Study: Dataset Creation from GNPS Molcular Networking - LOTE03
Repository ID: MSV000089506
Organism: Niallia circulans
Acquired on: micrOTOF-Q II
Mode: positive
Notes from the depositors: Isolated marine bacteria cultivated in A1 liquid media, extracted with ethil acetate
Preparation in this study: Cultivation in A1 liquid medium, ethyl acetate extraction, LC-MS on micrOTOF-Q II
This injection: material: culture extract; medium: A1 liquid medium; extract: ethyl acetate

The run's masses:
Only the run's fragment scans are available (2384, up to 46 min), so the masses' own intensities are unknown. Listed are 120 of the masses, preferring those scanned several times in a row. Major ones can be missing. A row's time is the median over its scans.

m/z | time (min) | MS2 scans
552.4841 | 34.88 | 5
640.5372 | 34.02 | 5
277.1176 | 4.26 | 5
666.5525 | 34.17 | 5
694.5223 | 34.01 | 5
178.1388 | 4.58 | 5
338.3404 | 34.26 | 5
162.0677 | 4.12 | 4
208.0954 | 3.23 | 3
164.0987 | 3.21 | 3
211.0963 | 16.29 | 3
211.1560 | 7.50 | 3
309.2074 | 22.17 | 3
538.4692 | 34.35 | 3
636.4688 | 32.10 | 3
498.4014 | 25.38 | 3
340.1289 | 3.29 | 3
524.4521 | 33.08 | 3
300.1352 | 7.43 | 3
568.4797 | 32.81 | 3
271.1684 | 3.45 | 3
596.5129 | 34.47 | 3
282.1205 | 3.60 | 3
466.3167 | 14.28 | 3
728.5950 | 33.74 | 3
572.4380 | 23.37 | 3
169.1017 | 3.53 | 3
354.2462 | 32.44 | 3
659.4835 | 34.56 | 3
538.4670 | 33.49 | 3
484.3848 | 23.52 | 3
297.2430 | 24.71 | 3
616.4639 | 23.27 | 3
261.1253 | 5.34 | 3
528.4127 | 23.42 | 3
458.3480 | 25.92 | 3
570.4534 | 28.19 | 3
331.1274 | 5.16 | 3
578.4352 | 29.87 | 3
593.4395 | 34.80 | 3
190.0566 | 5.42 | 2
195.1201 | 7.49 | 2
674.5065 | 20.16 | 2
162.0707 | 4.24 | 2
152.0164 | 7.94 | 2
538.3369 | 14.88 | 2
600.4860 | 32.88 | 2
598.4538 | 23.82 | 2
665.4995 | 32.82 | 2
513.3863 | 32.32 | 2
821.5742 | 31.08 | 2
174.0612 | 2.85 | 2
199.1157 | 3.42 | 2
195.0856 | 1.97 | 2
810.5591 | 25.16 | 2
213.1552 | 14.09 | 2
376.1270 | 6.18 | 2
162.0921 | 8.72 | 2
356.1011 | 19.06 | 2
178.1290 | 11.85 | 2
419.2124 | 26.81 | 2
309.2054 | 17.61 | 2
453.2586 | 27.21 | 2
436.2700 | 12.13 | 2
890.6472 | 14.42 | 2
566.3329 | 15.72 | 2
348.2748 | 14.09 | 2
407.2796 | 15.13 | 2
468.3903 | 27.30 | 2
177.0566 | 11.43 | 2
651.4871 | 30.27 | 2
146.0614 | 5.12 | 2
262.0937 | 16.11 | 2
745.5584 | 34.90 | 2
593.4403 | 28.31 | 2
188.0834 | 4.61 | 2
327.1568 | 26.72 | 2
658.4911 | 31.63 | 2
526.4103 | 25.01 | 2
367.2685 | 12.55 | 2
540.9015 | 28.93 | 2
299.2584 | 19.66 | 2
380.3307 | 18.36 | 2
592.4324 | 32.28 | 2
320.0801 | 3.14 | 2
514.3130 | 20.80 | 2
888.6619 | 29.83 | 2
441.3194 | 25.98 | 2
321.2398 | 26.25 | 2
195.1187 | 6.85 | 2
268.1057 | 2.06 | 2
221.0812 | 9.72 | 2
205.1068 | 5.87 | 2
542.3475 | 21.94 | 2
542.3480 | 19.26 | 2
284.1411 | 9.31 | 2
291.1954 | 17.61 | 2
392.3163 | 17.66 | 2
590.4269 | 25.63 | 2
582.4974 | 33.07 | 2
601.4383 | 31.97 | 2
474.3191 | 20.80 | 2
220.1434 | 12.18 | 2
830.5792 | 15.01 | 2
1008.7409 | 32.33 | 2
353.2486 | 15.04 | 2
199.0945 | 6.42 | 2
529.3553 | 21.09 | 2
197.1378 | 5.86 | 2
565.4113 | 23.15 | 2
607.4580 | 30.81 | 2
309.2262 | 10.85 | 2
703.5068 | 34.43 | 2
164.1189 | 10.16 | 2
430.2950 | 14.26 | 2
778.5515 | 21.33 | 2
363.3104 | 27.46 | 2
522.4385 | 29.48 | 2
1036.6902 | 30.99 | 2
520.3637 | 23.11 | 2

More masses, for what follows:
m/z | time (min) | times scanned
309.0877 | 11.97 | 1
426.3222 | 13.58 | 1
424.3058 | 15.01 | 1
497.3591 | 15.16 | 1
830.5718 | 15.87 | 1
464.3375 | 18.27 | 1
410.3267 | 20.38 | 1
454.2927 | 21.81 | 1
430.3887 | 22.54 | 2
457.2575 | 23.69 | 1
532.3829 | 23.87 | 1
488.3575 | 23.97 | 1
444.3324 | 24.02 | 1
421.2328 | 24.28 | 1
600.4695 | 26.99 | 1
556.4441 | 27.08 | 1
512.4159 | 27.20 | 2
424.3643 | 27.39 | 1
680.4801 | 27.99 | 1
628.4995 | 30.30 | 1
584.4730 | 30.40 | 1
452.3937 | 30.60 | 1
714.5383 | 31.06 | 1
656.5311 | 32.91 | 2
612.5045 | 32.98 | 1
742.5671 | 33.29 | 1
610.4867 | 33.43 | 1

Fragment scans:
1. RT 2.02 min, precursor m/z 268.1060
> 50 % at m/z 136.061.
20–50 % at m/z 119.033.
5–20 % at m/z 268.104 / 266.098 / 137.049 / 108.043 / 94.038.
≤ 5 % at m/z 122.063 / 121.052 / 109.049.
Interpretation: C10H13N5O4, seen as [M+H]+. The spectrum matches Adenosine, Nc1ncnc2c1ncn2C1OC(CO)C(O)C1O (MSI level 2). Isomers are not excluded.
Peaks: 109.049: C3H9O4+ | 136.061: C4H10NO4+

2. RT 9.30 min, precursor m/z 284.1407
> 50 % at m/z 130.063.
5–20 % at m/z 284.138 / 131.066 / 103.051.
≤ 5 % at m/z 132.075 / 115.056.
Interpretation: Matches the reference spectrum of cyclo(L-Trp-L-Pro). Formula C16H17N3O2, ion [M+H]+, structure O=C1NC(Cc2c[nH]c3ccccc23)C(=O)N2CCCC12.
Peaks: 103.051: C3H7N2O2+ | 284.138: C16H18N3O2+ (precursor)

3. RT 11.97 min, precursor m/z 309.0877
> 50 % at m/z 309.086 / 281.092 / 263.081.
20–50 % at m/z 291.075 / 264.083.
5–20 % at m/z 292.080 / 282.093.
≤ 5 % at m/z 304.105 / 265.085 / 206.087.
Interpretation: Likely Flazin, O=C(O)c1cc2c([nH]c3ccccc32)c(-c2ccc(CO)o2)n1 (C17H12N2O4, [M+H]+). (p = 0.74).
Candidates for C17H12N2O4 [M+H]+, with the chance of each: Flazin, O=C(O)c1cc2c([nH]c3ccccc32)c(-c2ccc(CO)o2)n1, p=0.74 | something else, p=0.26
Peaks: 263.081: C16H11N2O2+ | 281.092: C16H13N2O3+ | 291.075: C17H11N2O3+ | 309.086: C17H13N2O4+ (precursor)

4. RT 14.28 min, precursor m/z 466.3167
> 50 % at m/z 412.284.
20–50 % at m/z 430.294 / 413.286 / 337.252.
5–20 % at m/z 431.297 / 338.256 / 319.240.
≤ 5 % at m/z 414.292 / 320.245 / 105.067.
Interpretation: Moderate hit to glycocholic acid, C(CC(=O)NCC(=O)O)C(C)C1CCC2C3C(O)CC4CC(O)CCC4(C)C3CC(O)C12C; C26H43NO6 as [M+H]+. The formula is firmer than the structure.
Peaks: 337.252: C24H33O+ | 412.284: C26H38NO3+ | 430.294: C26H40NO4+

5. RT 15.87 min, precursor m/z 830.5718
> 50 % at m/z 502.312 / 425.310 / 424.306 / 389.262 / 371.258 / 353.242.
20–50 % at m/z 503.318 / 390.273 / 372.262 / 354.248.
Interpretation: [2M+NH4]+ of C24H38O5; a weak lead is 3-Dehydrocholic acid, CC(CCC(=O)O)C1CCC2C3C(O)CC4CC(=O)CCC4(C)C3CC(O)C12C or something close to it. This ion alone may not settle the call. (p = 0.51).
Peaks: 354.248: C16H36NO7+ | 371.258: C24H35O3+ | 424.306: C24H42NO5+ | 425.310: C21H45O8+ | 502.312: C26H46O9+•

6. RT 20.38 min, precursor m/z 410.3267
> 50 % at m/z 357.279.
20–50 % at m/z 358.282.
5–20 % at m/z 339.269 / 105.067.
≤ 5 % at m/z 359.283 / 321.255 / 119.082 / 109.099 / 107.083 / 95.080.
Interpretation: Likely ChenoDeoxyCholic acid, CC(CCC(=O)O)C1CCC2C3C(O)CC4CC(O)CCC4(C)C3CCC12C or a close isomer (C24H40O4, [M+NH4]+). A better scan would help confirm this. (p = 0.79).
Peaks: 339.269: C24H35O+ | 357.279: C24H37O2+

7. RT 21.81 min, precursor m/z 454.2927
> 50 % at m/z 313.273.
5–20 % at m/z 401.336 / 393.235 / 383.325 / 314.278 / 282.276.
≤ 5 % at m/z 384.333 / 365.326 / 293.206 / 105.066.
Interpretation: Lipid: LPE 16:0 (C21H44NO7P, [M+H]+). The spectrum gives chain length, not branching or attachment site.
Peaks: 313.273: C19H37O3+

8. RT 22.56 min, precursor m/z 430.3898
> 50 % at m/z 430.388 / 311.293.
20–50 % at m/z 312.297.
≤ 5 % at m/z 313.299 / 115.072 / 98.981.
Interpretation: [M]+ of C25H52NO4; a weak lead is bis(2-hydroxyethyl)-methyl-(2-octadecanoyloxyethyl)azanium, CCCCCCCCCCCCCCCCCC(=O)OCC[N+](C)(CCO)CCO or something close to it. (p = 0.62).
Peaks: 311.293: C20H39O2+ | 430.388: C25H52NO4+ (precursor)

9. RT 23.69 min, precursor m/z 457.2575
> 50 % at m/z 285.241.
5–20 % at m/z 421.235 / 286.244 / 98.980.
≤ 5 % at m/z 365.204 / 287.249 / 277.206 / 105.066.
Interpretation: A weak lead: LPG 14:0, C20H41O9P, [M+H]+. (p = 0.65).
Peaks: 285.241: C17H33O3+ | 421.235: C20H38O7P+

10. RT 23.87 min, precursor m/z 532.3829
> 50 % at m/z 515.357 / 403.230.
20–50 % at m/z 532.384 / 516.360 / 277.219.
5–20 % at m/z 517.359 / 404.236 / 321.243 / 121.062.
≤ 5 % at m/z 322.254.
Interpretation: [M+NH4]+ of C28H50O8; best candidate, uncertain: CC(C)(C)CC(C)(C)c1ccc(OCCOCCOCCOCCOCCOCCOCCO)cc1.

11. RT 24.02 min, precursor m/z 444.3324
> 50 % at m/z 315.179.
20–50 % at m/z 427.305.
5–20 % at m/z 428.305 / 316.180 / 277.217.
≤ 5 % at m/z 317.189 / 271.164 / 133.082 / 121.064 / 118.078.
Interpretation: Likely CC(C)(C)CC(C)(C)c1ccc(OCCOCCOCCOCCOCCO)cc1 (C24H42O6, [M+NH4]+). (p = 0.73).
Candidates for C24H42O6 [M+NH4]+, with the chance of each: CC(C)(C)CC(C)(C)c1ccc(OCCOCCOCCOCCOCCO)cc1, p=0.73 | something else, p=0.27
Peaks: 315.179: C16H27O6+ from *c1ccc(OCCOCCOCCOCCOCCO)cc1 | 427.305: C24H43O6+

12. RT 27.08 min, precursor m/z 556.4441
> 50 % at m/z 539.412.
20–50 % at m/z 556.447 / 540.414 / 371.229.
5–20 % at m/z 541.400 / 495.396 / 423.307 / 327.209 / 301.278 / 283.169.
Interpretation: [M+NH4]+ of C28H58O9; a weak lead is Octaethylene glycol monododecyl ether, CCCCCCCCCCCCOCCOCCOCCOCCOCCOCCOCCOCCO or something close to it. (p = 0.65).
Peaks: 301.278: C21H35N+• | 371.229: C16H35O9+ | 539.412: C28H59O9+ | 556.447: C28H62NO9+ (precursor)

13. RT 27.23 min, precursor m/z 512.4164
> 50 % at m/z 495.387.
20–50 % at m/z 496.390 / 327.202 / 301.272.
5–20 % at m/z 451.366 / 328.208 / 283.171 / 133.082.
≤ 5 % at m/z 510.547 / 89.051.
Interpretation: [M+NH4]+ of C26H54O8; a weak lead is Dodecylheptaglycol, CCCCCCCCCCCCOCCOCCOCCOCCOCCOCCOCCO or something close to it. (p = 0.57). Likely class: Organooxygen compounds.
Peaks: 327.202: C14H31O8+ | 451.366: C24H51O7+ | 495.387: C26H55O8+

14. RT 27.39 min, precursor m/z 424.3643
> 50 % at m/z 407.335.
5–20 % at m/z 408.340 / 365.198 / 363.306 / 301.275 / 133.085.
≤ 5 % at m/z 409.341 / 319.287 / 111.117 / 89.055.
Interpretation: [M+NH4]+ of C22H46O6; a weak lead is Laureth-5, CCCCCCCCCCCCOCCOCCOCCOCCOCCO or something close to it. (p = 0.66).
Peaks: 407.335: C22H47O6+

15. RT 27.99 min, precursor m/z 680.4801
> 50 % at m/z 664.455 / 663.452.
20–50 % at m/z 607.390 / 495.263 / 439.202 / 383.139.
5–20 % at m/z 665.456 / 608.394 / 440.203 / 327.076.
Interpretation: Likely Tris(2,4-di-tert-butylphenyl)phosphate, CC(C)(C)c1ccc(OP(=O)(Oc2ccc(C(C)(C)C)cc2C(C)(C)C)Oc2ccc(C(C)(C)C)cc2C(C)(C)C)c(C(C)(C)C)c1 or a close isomer (C42H63O4P, [M+NH4]+). (p = 0.81).
Candidates for C42H63O4P [M+NH4]+, with the chance of each: Tris(2,4-di-tert-butylphenyl)phosphate, CC(C)(C)c1ccc(OP(=O)(Oc2ccc(C(C)(C)C)cc2C(C)(C)C)Oc2ccc(C(C)(C)C)cc2C(C)(C)C)c(C(C)(C)C)c1, p=0.38 | something else, p=0.62
Peaks: 383.139: C22H24O4P+ | 439.202: C26H32O4P+ | 607.390: C38H56O4P+ | 663.452: C42H64O4P+

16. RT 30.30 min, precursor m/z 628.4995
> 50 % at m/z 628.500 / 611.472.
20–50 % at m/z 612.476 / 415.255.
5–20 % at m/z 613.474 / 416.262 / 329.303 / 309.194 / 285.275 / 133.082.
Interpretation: [M+NH4]+ of C32H66O10; a weak lead is CCCCCCCCCCCCCCOCCOCCOCCOCCOCCOCCOCCOCCOCCO or something close to it. (p = 0.53).
Peaks: 329.303: C20H41O3+ | 415.255: C18H39O10+ | 611.472: C32H67O10+ | 628.500: C32H70NO10+ (precursor)

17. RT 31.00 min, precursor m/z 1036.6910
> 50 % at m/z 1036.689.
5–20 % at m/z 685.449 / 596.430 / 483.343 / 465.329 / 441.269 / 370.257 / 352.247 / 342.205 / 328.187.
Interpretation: [M+H]+ of C53H93N7O13; a weak lead is Pumilacidin B, CC(C)CCCCCCCCCC1CC(=O)NC(CCC(=O)O)C(=O)NC(CC(C)C)C(=O)NC(CC(C)C)C(=O)NC(CC(C)C)C(=O)NC(CC(=O)O)C(=O)NC(CC(C)C)C(=O)NC(C(C)C)C(=O)O1 or something close to it. (p = 0.51)

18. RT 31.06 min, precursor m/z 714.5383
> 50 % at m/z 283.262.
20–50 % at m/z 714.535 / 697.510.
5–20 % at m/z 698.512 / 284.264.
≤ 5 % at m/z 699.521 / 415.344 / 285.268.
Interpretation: Likely CCCCCCCCCCCCCCCC(=O)OCCOCCOCCOCCOCCOCCOCCOCCOCCOCCO or a close isomer (C36H72O12, [M+NH4]+). (p = 0.71). Likely class: Fatty Acyls.
Peaks: 283.262: C18H35O2+ | 697.510: C36H73O12+ | 714.535: C36H76NO12+ (precursor)

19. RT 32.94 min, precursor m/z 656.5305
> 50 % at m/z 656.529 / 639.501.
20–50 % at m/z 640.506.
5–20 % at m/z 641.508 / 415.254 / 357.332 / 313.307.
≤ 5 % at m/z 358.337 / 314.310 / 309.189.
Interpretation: [M+NH4]+ of C34H70O10; a weak lead is CCCCCCCCCCCCCCCCOCCOCCOCCOCCOCCOCCOCCOCCOCCO or something close to it. (p = 0.52). Likely class: Organooxygen compounds.
Peaks: 415.254: C18H39O10+ | 639.501: C34H71O10+ | 656.529: C34H74NO10+ (precursor)

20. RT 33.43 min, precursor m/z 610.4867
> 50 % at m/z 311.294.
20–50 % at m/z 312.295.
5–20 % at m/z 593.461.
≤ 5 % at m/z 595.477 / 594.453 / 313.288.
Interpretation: [M+NH4]+ of C32H64O9; a weak lead is CCCCCCCCCCCCCCCCCC(=O)OCCOCCOCCOCCOCCOCCOCCO or something close to it. (p = 0.56).
Peaks: 311.294: C20H39O2+ | 313.288: C23H37+ | 593.461: C32H65O9+

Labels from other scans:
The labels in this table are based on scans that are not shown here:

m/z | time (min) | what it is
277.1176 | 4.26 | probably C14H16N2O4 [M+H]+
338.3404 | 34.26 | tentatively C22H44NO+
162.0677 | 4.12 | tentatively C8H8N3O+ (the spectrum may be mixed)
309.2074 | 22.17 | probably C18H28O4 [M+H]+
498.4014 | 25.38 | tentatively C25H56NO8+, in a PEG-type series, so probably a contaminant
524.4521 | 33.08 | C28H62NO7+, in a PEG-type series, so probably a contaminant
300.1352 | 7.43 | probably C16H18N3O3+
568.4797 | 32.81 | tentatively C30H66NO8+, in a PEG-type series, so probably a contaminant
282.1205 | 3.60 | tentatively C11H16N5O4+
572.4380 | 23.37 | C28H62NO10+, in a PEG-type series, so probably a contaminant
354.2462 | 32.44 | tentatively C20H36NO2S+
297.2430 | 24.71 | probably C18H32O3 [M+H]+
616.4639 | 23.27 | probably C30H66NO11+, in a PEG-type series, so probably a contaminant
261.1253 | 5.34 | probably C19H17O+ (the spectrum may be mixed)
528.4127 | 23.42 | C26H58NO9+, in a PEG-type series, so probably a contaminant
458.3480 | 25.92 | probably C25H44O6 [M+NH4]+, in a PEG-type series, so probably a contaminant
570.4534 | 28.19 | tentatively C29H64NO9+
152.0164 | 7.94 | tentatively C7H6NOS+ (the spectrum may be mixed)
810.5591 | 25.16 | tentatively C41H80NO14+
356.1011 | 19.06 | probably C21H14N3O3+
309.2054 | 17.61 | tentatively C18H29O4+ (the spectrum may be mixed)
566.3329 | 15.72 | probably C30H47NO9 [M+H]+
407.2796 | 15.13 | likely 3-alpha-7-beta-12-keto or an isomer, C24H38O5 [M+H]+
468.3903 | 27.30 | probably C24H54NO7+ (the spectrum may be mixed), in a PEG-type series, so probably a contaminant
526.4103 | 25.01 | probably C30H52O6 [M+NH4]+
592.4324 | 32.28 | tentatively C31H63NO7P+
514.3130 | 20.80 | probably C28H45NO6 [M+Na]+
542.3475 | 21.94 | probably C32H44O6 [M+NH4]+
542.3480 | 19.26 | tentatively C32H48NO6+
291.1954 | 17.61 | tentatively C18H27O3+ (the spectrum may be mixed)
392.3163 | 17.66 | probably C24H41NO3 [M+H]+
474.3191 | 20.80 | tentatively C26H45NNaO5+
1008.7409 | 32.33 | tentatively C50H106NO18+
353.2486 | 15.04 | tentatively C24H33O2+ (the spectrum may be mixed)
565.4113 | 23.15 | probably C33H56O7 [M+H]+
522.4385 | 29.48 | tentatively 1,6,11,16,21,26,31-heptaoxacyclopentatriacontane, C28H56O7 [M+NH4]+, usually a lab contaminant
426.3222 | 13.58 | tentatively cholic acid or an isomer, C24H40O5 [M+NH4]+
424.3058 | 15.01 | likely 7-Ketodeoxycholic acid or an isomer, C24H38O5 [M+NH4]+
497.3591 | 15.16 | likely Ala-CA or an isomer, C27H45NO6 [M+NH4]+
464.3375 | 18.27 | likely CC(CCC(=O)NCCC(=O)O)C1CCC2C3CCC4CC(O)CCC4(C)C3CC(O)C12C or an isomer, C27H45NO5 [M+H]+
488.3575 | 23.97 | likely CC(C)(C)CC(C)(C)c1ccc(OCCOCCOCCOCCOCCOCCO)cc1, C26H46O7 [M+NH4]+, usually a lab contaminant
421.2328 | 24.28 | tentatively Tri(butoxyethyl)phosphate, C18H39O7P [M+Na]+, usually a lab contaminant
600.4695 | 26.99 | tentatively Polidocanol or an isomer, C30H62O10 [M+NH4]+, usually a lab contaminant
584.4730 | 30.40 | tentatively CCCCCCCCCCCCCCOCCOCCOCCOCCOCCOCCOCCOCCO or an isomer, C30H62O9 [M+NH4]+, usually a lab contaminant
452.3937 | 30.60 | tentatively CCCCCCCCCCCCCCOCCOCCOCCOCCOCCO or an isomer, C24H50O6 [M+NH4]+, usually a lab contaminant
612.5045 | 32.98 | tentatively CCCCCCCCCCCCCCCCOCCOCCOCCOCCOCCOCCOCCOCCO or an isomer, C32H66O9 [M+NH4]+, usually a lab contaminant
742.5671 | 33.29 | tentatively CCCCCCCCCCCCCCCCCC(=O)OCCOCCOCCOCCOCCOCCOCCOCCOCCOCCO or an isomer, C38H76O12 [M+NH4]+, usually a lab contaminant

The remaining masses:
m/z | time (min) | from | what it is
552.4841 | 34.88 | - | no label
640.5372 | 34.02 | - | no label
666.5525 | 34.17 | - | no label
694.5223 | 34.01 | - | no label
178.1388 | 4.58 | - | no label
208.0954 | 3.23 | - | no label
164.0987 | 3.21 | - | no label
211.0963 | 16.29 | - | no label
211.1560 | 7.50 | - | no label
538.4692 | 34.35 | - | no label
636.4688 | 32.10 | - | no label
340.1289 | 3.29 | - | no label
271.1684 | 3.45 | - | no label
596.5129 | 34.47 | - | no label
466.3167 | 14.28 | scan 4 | tentatively glycocholic acid or an isomer, C26H43NO6 [M+H]+
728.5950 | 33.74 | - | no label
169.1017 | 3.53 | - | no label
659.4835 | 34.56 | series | probably an ethoxylated polymer, in a series 44.026 Da apart in neutral mass
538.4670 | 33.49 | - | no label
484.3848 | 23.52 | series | probably an ethoxylated polymer, in a series 44.026 Da apart in neutral mass
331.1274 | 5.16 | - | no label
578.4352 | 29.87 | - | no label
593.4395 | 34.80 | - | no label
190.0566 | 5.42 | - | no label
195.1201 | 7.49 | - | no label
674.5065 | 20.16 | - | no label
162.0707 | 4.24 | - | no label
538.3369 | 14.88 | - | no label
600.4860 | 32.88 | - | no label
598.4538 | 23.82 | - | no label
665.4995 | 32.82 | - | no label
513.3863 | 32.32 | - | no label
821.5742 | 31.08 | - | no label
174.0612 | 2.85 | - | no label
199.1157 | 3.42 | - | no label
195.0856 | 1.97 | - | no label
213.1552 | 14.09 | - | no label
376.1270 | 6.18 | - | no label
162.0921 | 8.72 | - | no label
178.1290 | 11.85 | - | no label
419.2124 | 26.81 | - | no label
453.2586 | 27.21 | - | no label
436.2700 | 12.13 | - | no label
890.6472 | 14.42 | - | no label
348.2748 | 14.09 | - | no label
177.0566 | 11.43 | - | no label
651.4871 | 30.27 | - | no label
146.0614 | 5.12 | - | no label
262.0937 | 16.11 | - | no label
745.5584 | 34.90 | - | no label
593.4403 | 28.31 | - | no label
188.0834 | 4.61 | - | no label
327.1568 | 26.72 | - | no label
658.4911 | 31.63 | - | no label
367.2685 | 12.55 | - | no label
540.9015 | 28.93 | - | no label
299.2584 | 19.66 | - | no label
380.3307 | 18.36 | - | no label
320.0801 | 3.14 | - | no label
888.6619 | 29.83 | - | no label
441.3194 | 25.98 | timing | probably [M+H]+ of the molecule that gives 458.3480 (C25H44O6), in a PEG-type series, so probably a contaminant
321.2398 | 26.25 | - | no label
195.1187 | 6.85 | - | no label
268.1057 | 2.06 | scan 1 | putatively Adenosine, C10H13N5O4 [M+H]+
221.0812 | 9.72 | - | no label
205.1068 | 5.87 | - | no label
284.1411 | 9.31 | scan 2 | putatively cyclo(L-Trp-L-Pro), C16H17N3O2 [M+H]+
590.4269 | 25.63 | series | probably an ethoxylated polymer, in a series 44.026 Da apart in neutral mass
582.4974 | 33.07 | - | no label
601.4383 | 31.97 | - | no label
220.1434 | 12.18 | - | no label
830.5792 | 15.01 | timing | probably [2M+NH4]+ of the molecule that gives 424.3058 (likely 7-Ketodeoxycholic acid or an isomer)
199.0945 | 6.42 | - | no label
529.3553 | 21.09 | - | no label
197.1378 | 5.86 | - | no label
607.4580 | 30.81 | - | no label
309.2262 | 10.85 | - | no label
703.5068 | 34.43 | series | probably an ethoxylated polymer, in a series 44.026 Da apart in neutral mass
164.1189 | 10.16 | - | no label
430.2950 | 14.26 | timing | probably [M+H-2H2O]+ of the molecule that gives 466.3167 (tentatively glycocholic acid or an isomer)
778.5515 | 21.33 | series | probably an ethoxylated polymer, in a series 44.026 Da apart in neutral mass
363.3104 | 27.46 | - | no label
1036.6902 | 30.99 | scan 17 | tentatively Pumilacidin B or an isomer, C53H93N7O13 [M+H]+
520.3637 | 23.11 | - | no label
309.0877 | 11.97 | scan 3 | likely Flazin, C17H12N2O4 [M+H]+
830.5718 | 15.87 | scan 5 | tentatively 3-Dehydrocholic acid or an isomer, C24H38O5 [2M+NH4]+
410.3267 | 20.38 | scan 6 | likely ChenoDeoxyCholic acid or an isomer, C24H40O4 [M+NH4]+
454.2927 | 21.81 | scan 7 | LPE 16:0, C21H44NO7P [M+H]+
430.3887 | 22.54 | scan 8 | tentatively bis(2-hydroxyethyl)-methyl-(2-octadecanoyloxyethyl)azanium or an isomer, C25H52NO4 [M]+, usually a lab contaminant
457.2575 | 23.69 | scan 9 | tentatively LPG 14:0, C20H41O9P [M+H]+
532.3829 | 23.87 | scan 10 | tentatively CC(C)(C)CC(C)(C)c1ccc(OCCOCCOCCOCCOCCOCCOCCO)cc1, C28H50O8 [M+NH4]+, usually a lab contaminant
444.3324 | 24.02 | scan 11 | likely CC(C)(C)CC(C)(C)c1ccc(OCCOCCOCCOCCOCCO)cc1, C24H42O6 [M+NH4]+, usually a lab contaminant
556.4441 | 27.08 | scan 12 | tentatively Octaethylene glycol monododecyl ether or an isomer, C28H58O9 [M+NH4]+, usually a lab contaminant
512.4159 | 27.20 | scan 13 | tentatively Dodecylheptaglycol or an isomer, C26H54O8 [M+NH4]+, usually a lab contaminant
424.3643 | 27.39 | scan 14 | tentatively Laureth-5 or an isomer, C22H46O6 [M+NH4]+, usually a lab contaminant
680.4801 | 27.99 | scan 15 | likely Tris(2,4-di-tert-butylphenyl)phosphate or an isomer, C42H63O4P [M+NH4]+, usually a lab contaminant
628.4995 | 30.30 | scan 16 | tentatively CCCCCCCCCCCCCCOCCOCCOCCOCCOCCOCCOCCOCCOCCO or an isomer, C32H66O10 [M+NH4]+, usually a lab contaminant
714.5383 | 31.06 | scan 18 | likely CCCCCCCCCCCCCCCC(=O)OCCOCCOCCOCCOCCOCCOCCOCCOCCOCCO or an isomer, C36H72O12 [M+NH4]+, usually a lab contaminant
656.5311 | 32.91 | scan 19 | tentatively CCCCCCCCCCCCCCCCOCCOCCOCCOCCOCCOCCOCCOCCOCCO or an isomer, C34H70O10 [M+NH4]+, usually a lab contaminant
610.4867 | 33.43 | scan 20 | tentatively CCCCCCCCCCCCCCCCCC(=O)OCCOCCOCCOCCOCCOCCOCCO or an isomer, C32H64O9 [M+NH4]+, usually a lab contaminant

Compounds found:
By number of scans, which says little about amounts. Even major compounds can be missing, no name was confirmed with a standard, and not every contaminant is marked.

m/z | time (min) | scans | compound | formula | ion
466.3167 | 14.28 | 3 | tentatively glycocholic acid or an isomer | C26H43NO6 | [M+H]+
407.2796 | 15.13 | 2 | likely 3-alpha-7-beta-12-keto or an isomer | C24H38O5 | [M+H]+
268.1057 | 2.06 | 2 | putatively Adenosine | C10H13N5O4 | [M+H]+
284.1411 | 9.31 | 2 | putatively cyclo(L-Trp-L-Pro) | C16H17N3O2 | [M+H]+
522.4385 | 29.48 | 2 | tentatively 1,6,11,16,21,26,31-heptaoxacyclopentatriacontane, usually a lab contaminant | C28H56O7 | [M+NH4]+
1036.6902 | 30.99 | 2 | tentatively Pumilacidin B or an isomer | C53H93N7O13 | [M+H]+
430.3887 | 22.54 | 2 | tentatively bis(2-hydroxyethyl)-methyl-(2-octadecanoyloxyethyl)azanium or an isomer, usually a lab contaminant | C25H52NO4 | [M]+
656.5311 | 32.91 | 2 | tentatively CCCCCCCCCCCCCCCCOCCOCCOCCOCCOCCOCCOCCOCCOCCO or an isomer, usually a lab contaminant | C34H70O10 | [M+NH4]+
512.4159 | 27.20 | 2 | tentatively Dodecylheptaglycol or an isomer, usually a lab contaminant | C26H54O8 | [M+NH4]+
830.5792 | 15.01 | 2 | likely 7-Ketodeoxycholic acid or an isomer | C24H38O5 | probably [2M+NH4]+
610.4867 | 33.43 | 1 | tentatively CCCCCCCCCCCCCCCCCC(=O)OCCOCCOCCOCCOCCOCCOCCO or an isomer, usually a lab contaminant | C32H64O9 | [M+NH4]+
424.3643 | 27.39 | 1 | tentatively Laureth-5 or an isomer, usually a lab contaminant | C22H46O6 | [M+NH4]+
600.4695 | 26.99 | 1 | tentatively Polidocanol or an isomer, usually a lab contaminant | C30H62O10 | [M+NH4]+
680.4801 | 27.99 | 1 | likely Tris(2,4-di-tert-butylphenyl)phosphate or an isomer, usually a lab contaminant | C42H63O4P | [M+NH4]+
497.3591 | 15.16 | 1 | likely Ala-CA or an isomer | C27H45NO6 | [M+NH4]+
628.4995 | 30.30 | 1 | tentatively CCCCCCCCCCCCCCOCCOCCOCCOCCOCCOCCOCCOCCOCCO or an isomer, usually a lab contaminant | C32H66O10 | [M+NH4]+
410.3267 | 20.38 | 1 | likely ChenoDeoxyCholic acid or an isomer | C24H40O4 | [M+NH4]+
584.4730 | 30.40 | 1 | tentatively CCCCCCCCCCCCCCOCCOCCOCCOCCOCCOCCOCCOCCO or an isomer, usually a lab contaminant | C30H62O9 | [M+NH4]+
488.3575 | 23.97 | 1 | likely CC(C)(C)CC(C)(C)c1ccc(OCCOCCOCCOCCOCCOCCO)cc1, usually a lab contaminant | C26H46O7 | [M+NH4]+
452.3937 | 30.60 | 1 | tentatively CCCCCCCCCCCCCCOCCOCCOCCOCCOCCO or an isomer, usually a lab contaminant | C24H50O6 | [M+NH4]+
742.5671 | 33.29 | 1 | tentatively CCCCCCCCCCCCCCCCCC(=O)OCCOCCOCCOCCOCCOCCOCCOCCOCCOCCO or an isomer, usually a lab contaminant | C38H76O12 | [M+NH4]+
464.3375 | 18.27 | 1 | likely CC(CCC(=O)NCCC(=O)O)C1CCC2C3CCC4CC(O)CCC4(C)C3CC(O)C12C or an isomer | C27H45NO5 | [M+H]+
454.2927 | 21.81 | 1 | LPE 16:0 | C21H44NO7P | [M+H]+
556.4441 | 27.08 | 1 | tentatively Octaethylene glycol monododecyl ether or an isomer, usually a lab contaminant | C28H58O9 | [M+NH4]+
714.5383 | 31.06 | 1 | likely CCCCCCCCCCCCCCCC(=O)OCCOCCOCCOCCOCCOCCOCCOCCOCCOCCO or an isomer, usually a lab contaminant | C36H72O12 | [M+NH4]+
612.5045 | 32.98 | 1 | tentatively CCCCCCCCCCCCCCCCOCCOCCOCCOCCOCCOCCOCCOCCO or an isomer, usually a lab contaminant | C32H66O9 | [M+NH4]+
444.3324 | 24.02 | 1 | likely CC(C)(C)CC(C)(C)c1ccc(OCCOCCOCCOCCOCCO)cc1, usually a lab contaminant | C24H42O6 | [M+NH4]+
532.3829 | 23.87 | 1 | tentatively CC(C)(C)CC(C)(C)c1ccc(OCCOCCOCCOCCOCCOCCOCCO)cc1, usually a lab contaminant | C28H50O8 | [M+NH4]+
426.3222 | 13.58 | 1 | tentatively cholic acid or an isomer | C24H40O5 | [M+NH4]+
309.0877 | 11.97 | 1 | likely Flazin | C17H12N2O4 | [M+H]+
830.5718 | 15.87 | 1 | tentatively 3-Dehydrocholic acid or an isomer | C24H38O5 | [2M+NH4]+
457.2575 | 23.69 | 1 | tentatively LPG 14:0 | C20H41O9P | [M+H]+
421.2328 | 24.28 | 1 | tentatively Tri(butoxyethyl)phosphate, usually a lab contaminant | C18H39O7P | [M+Na]+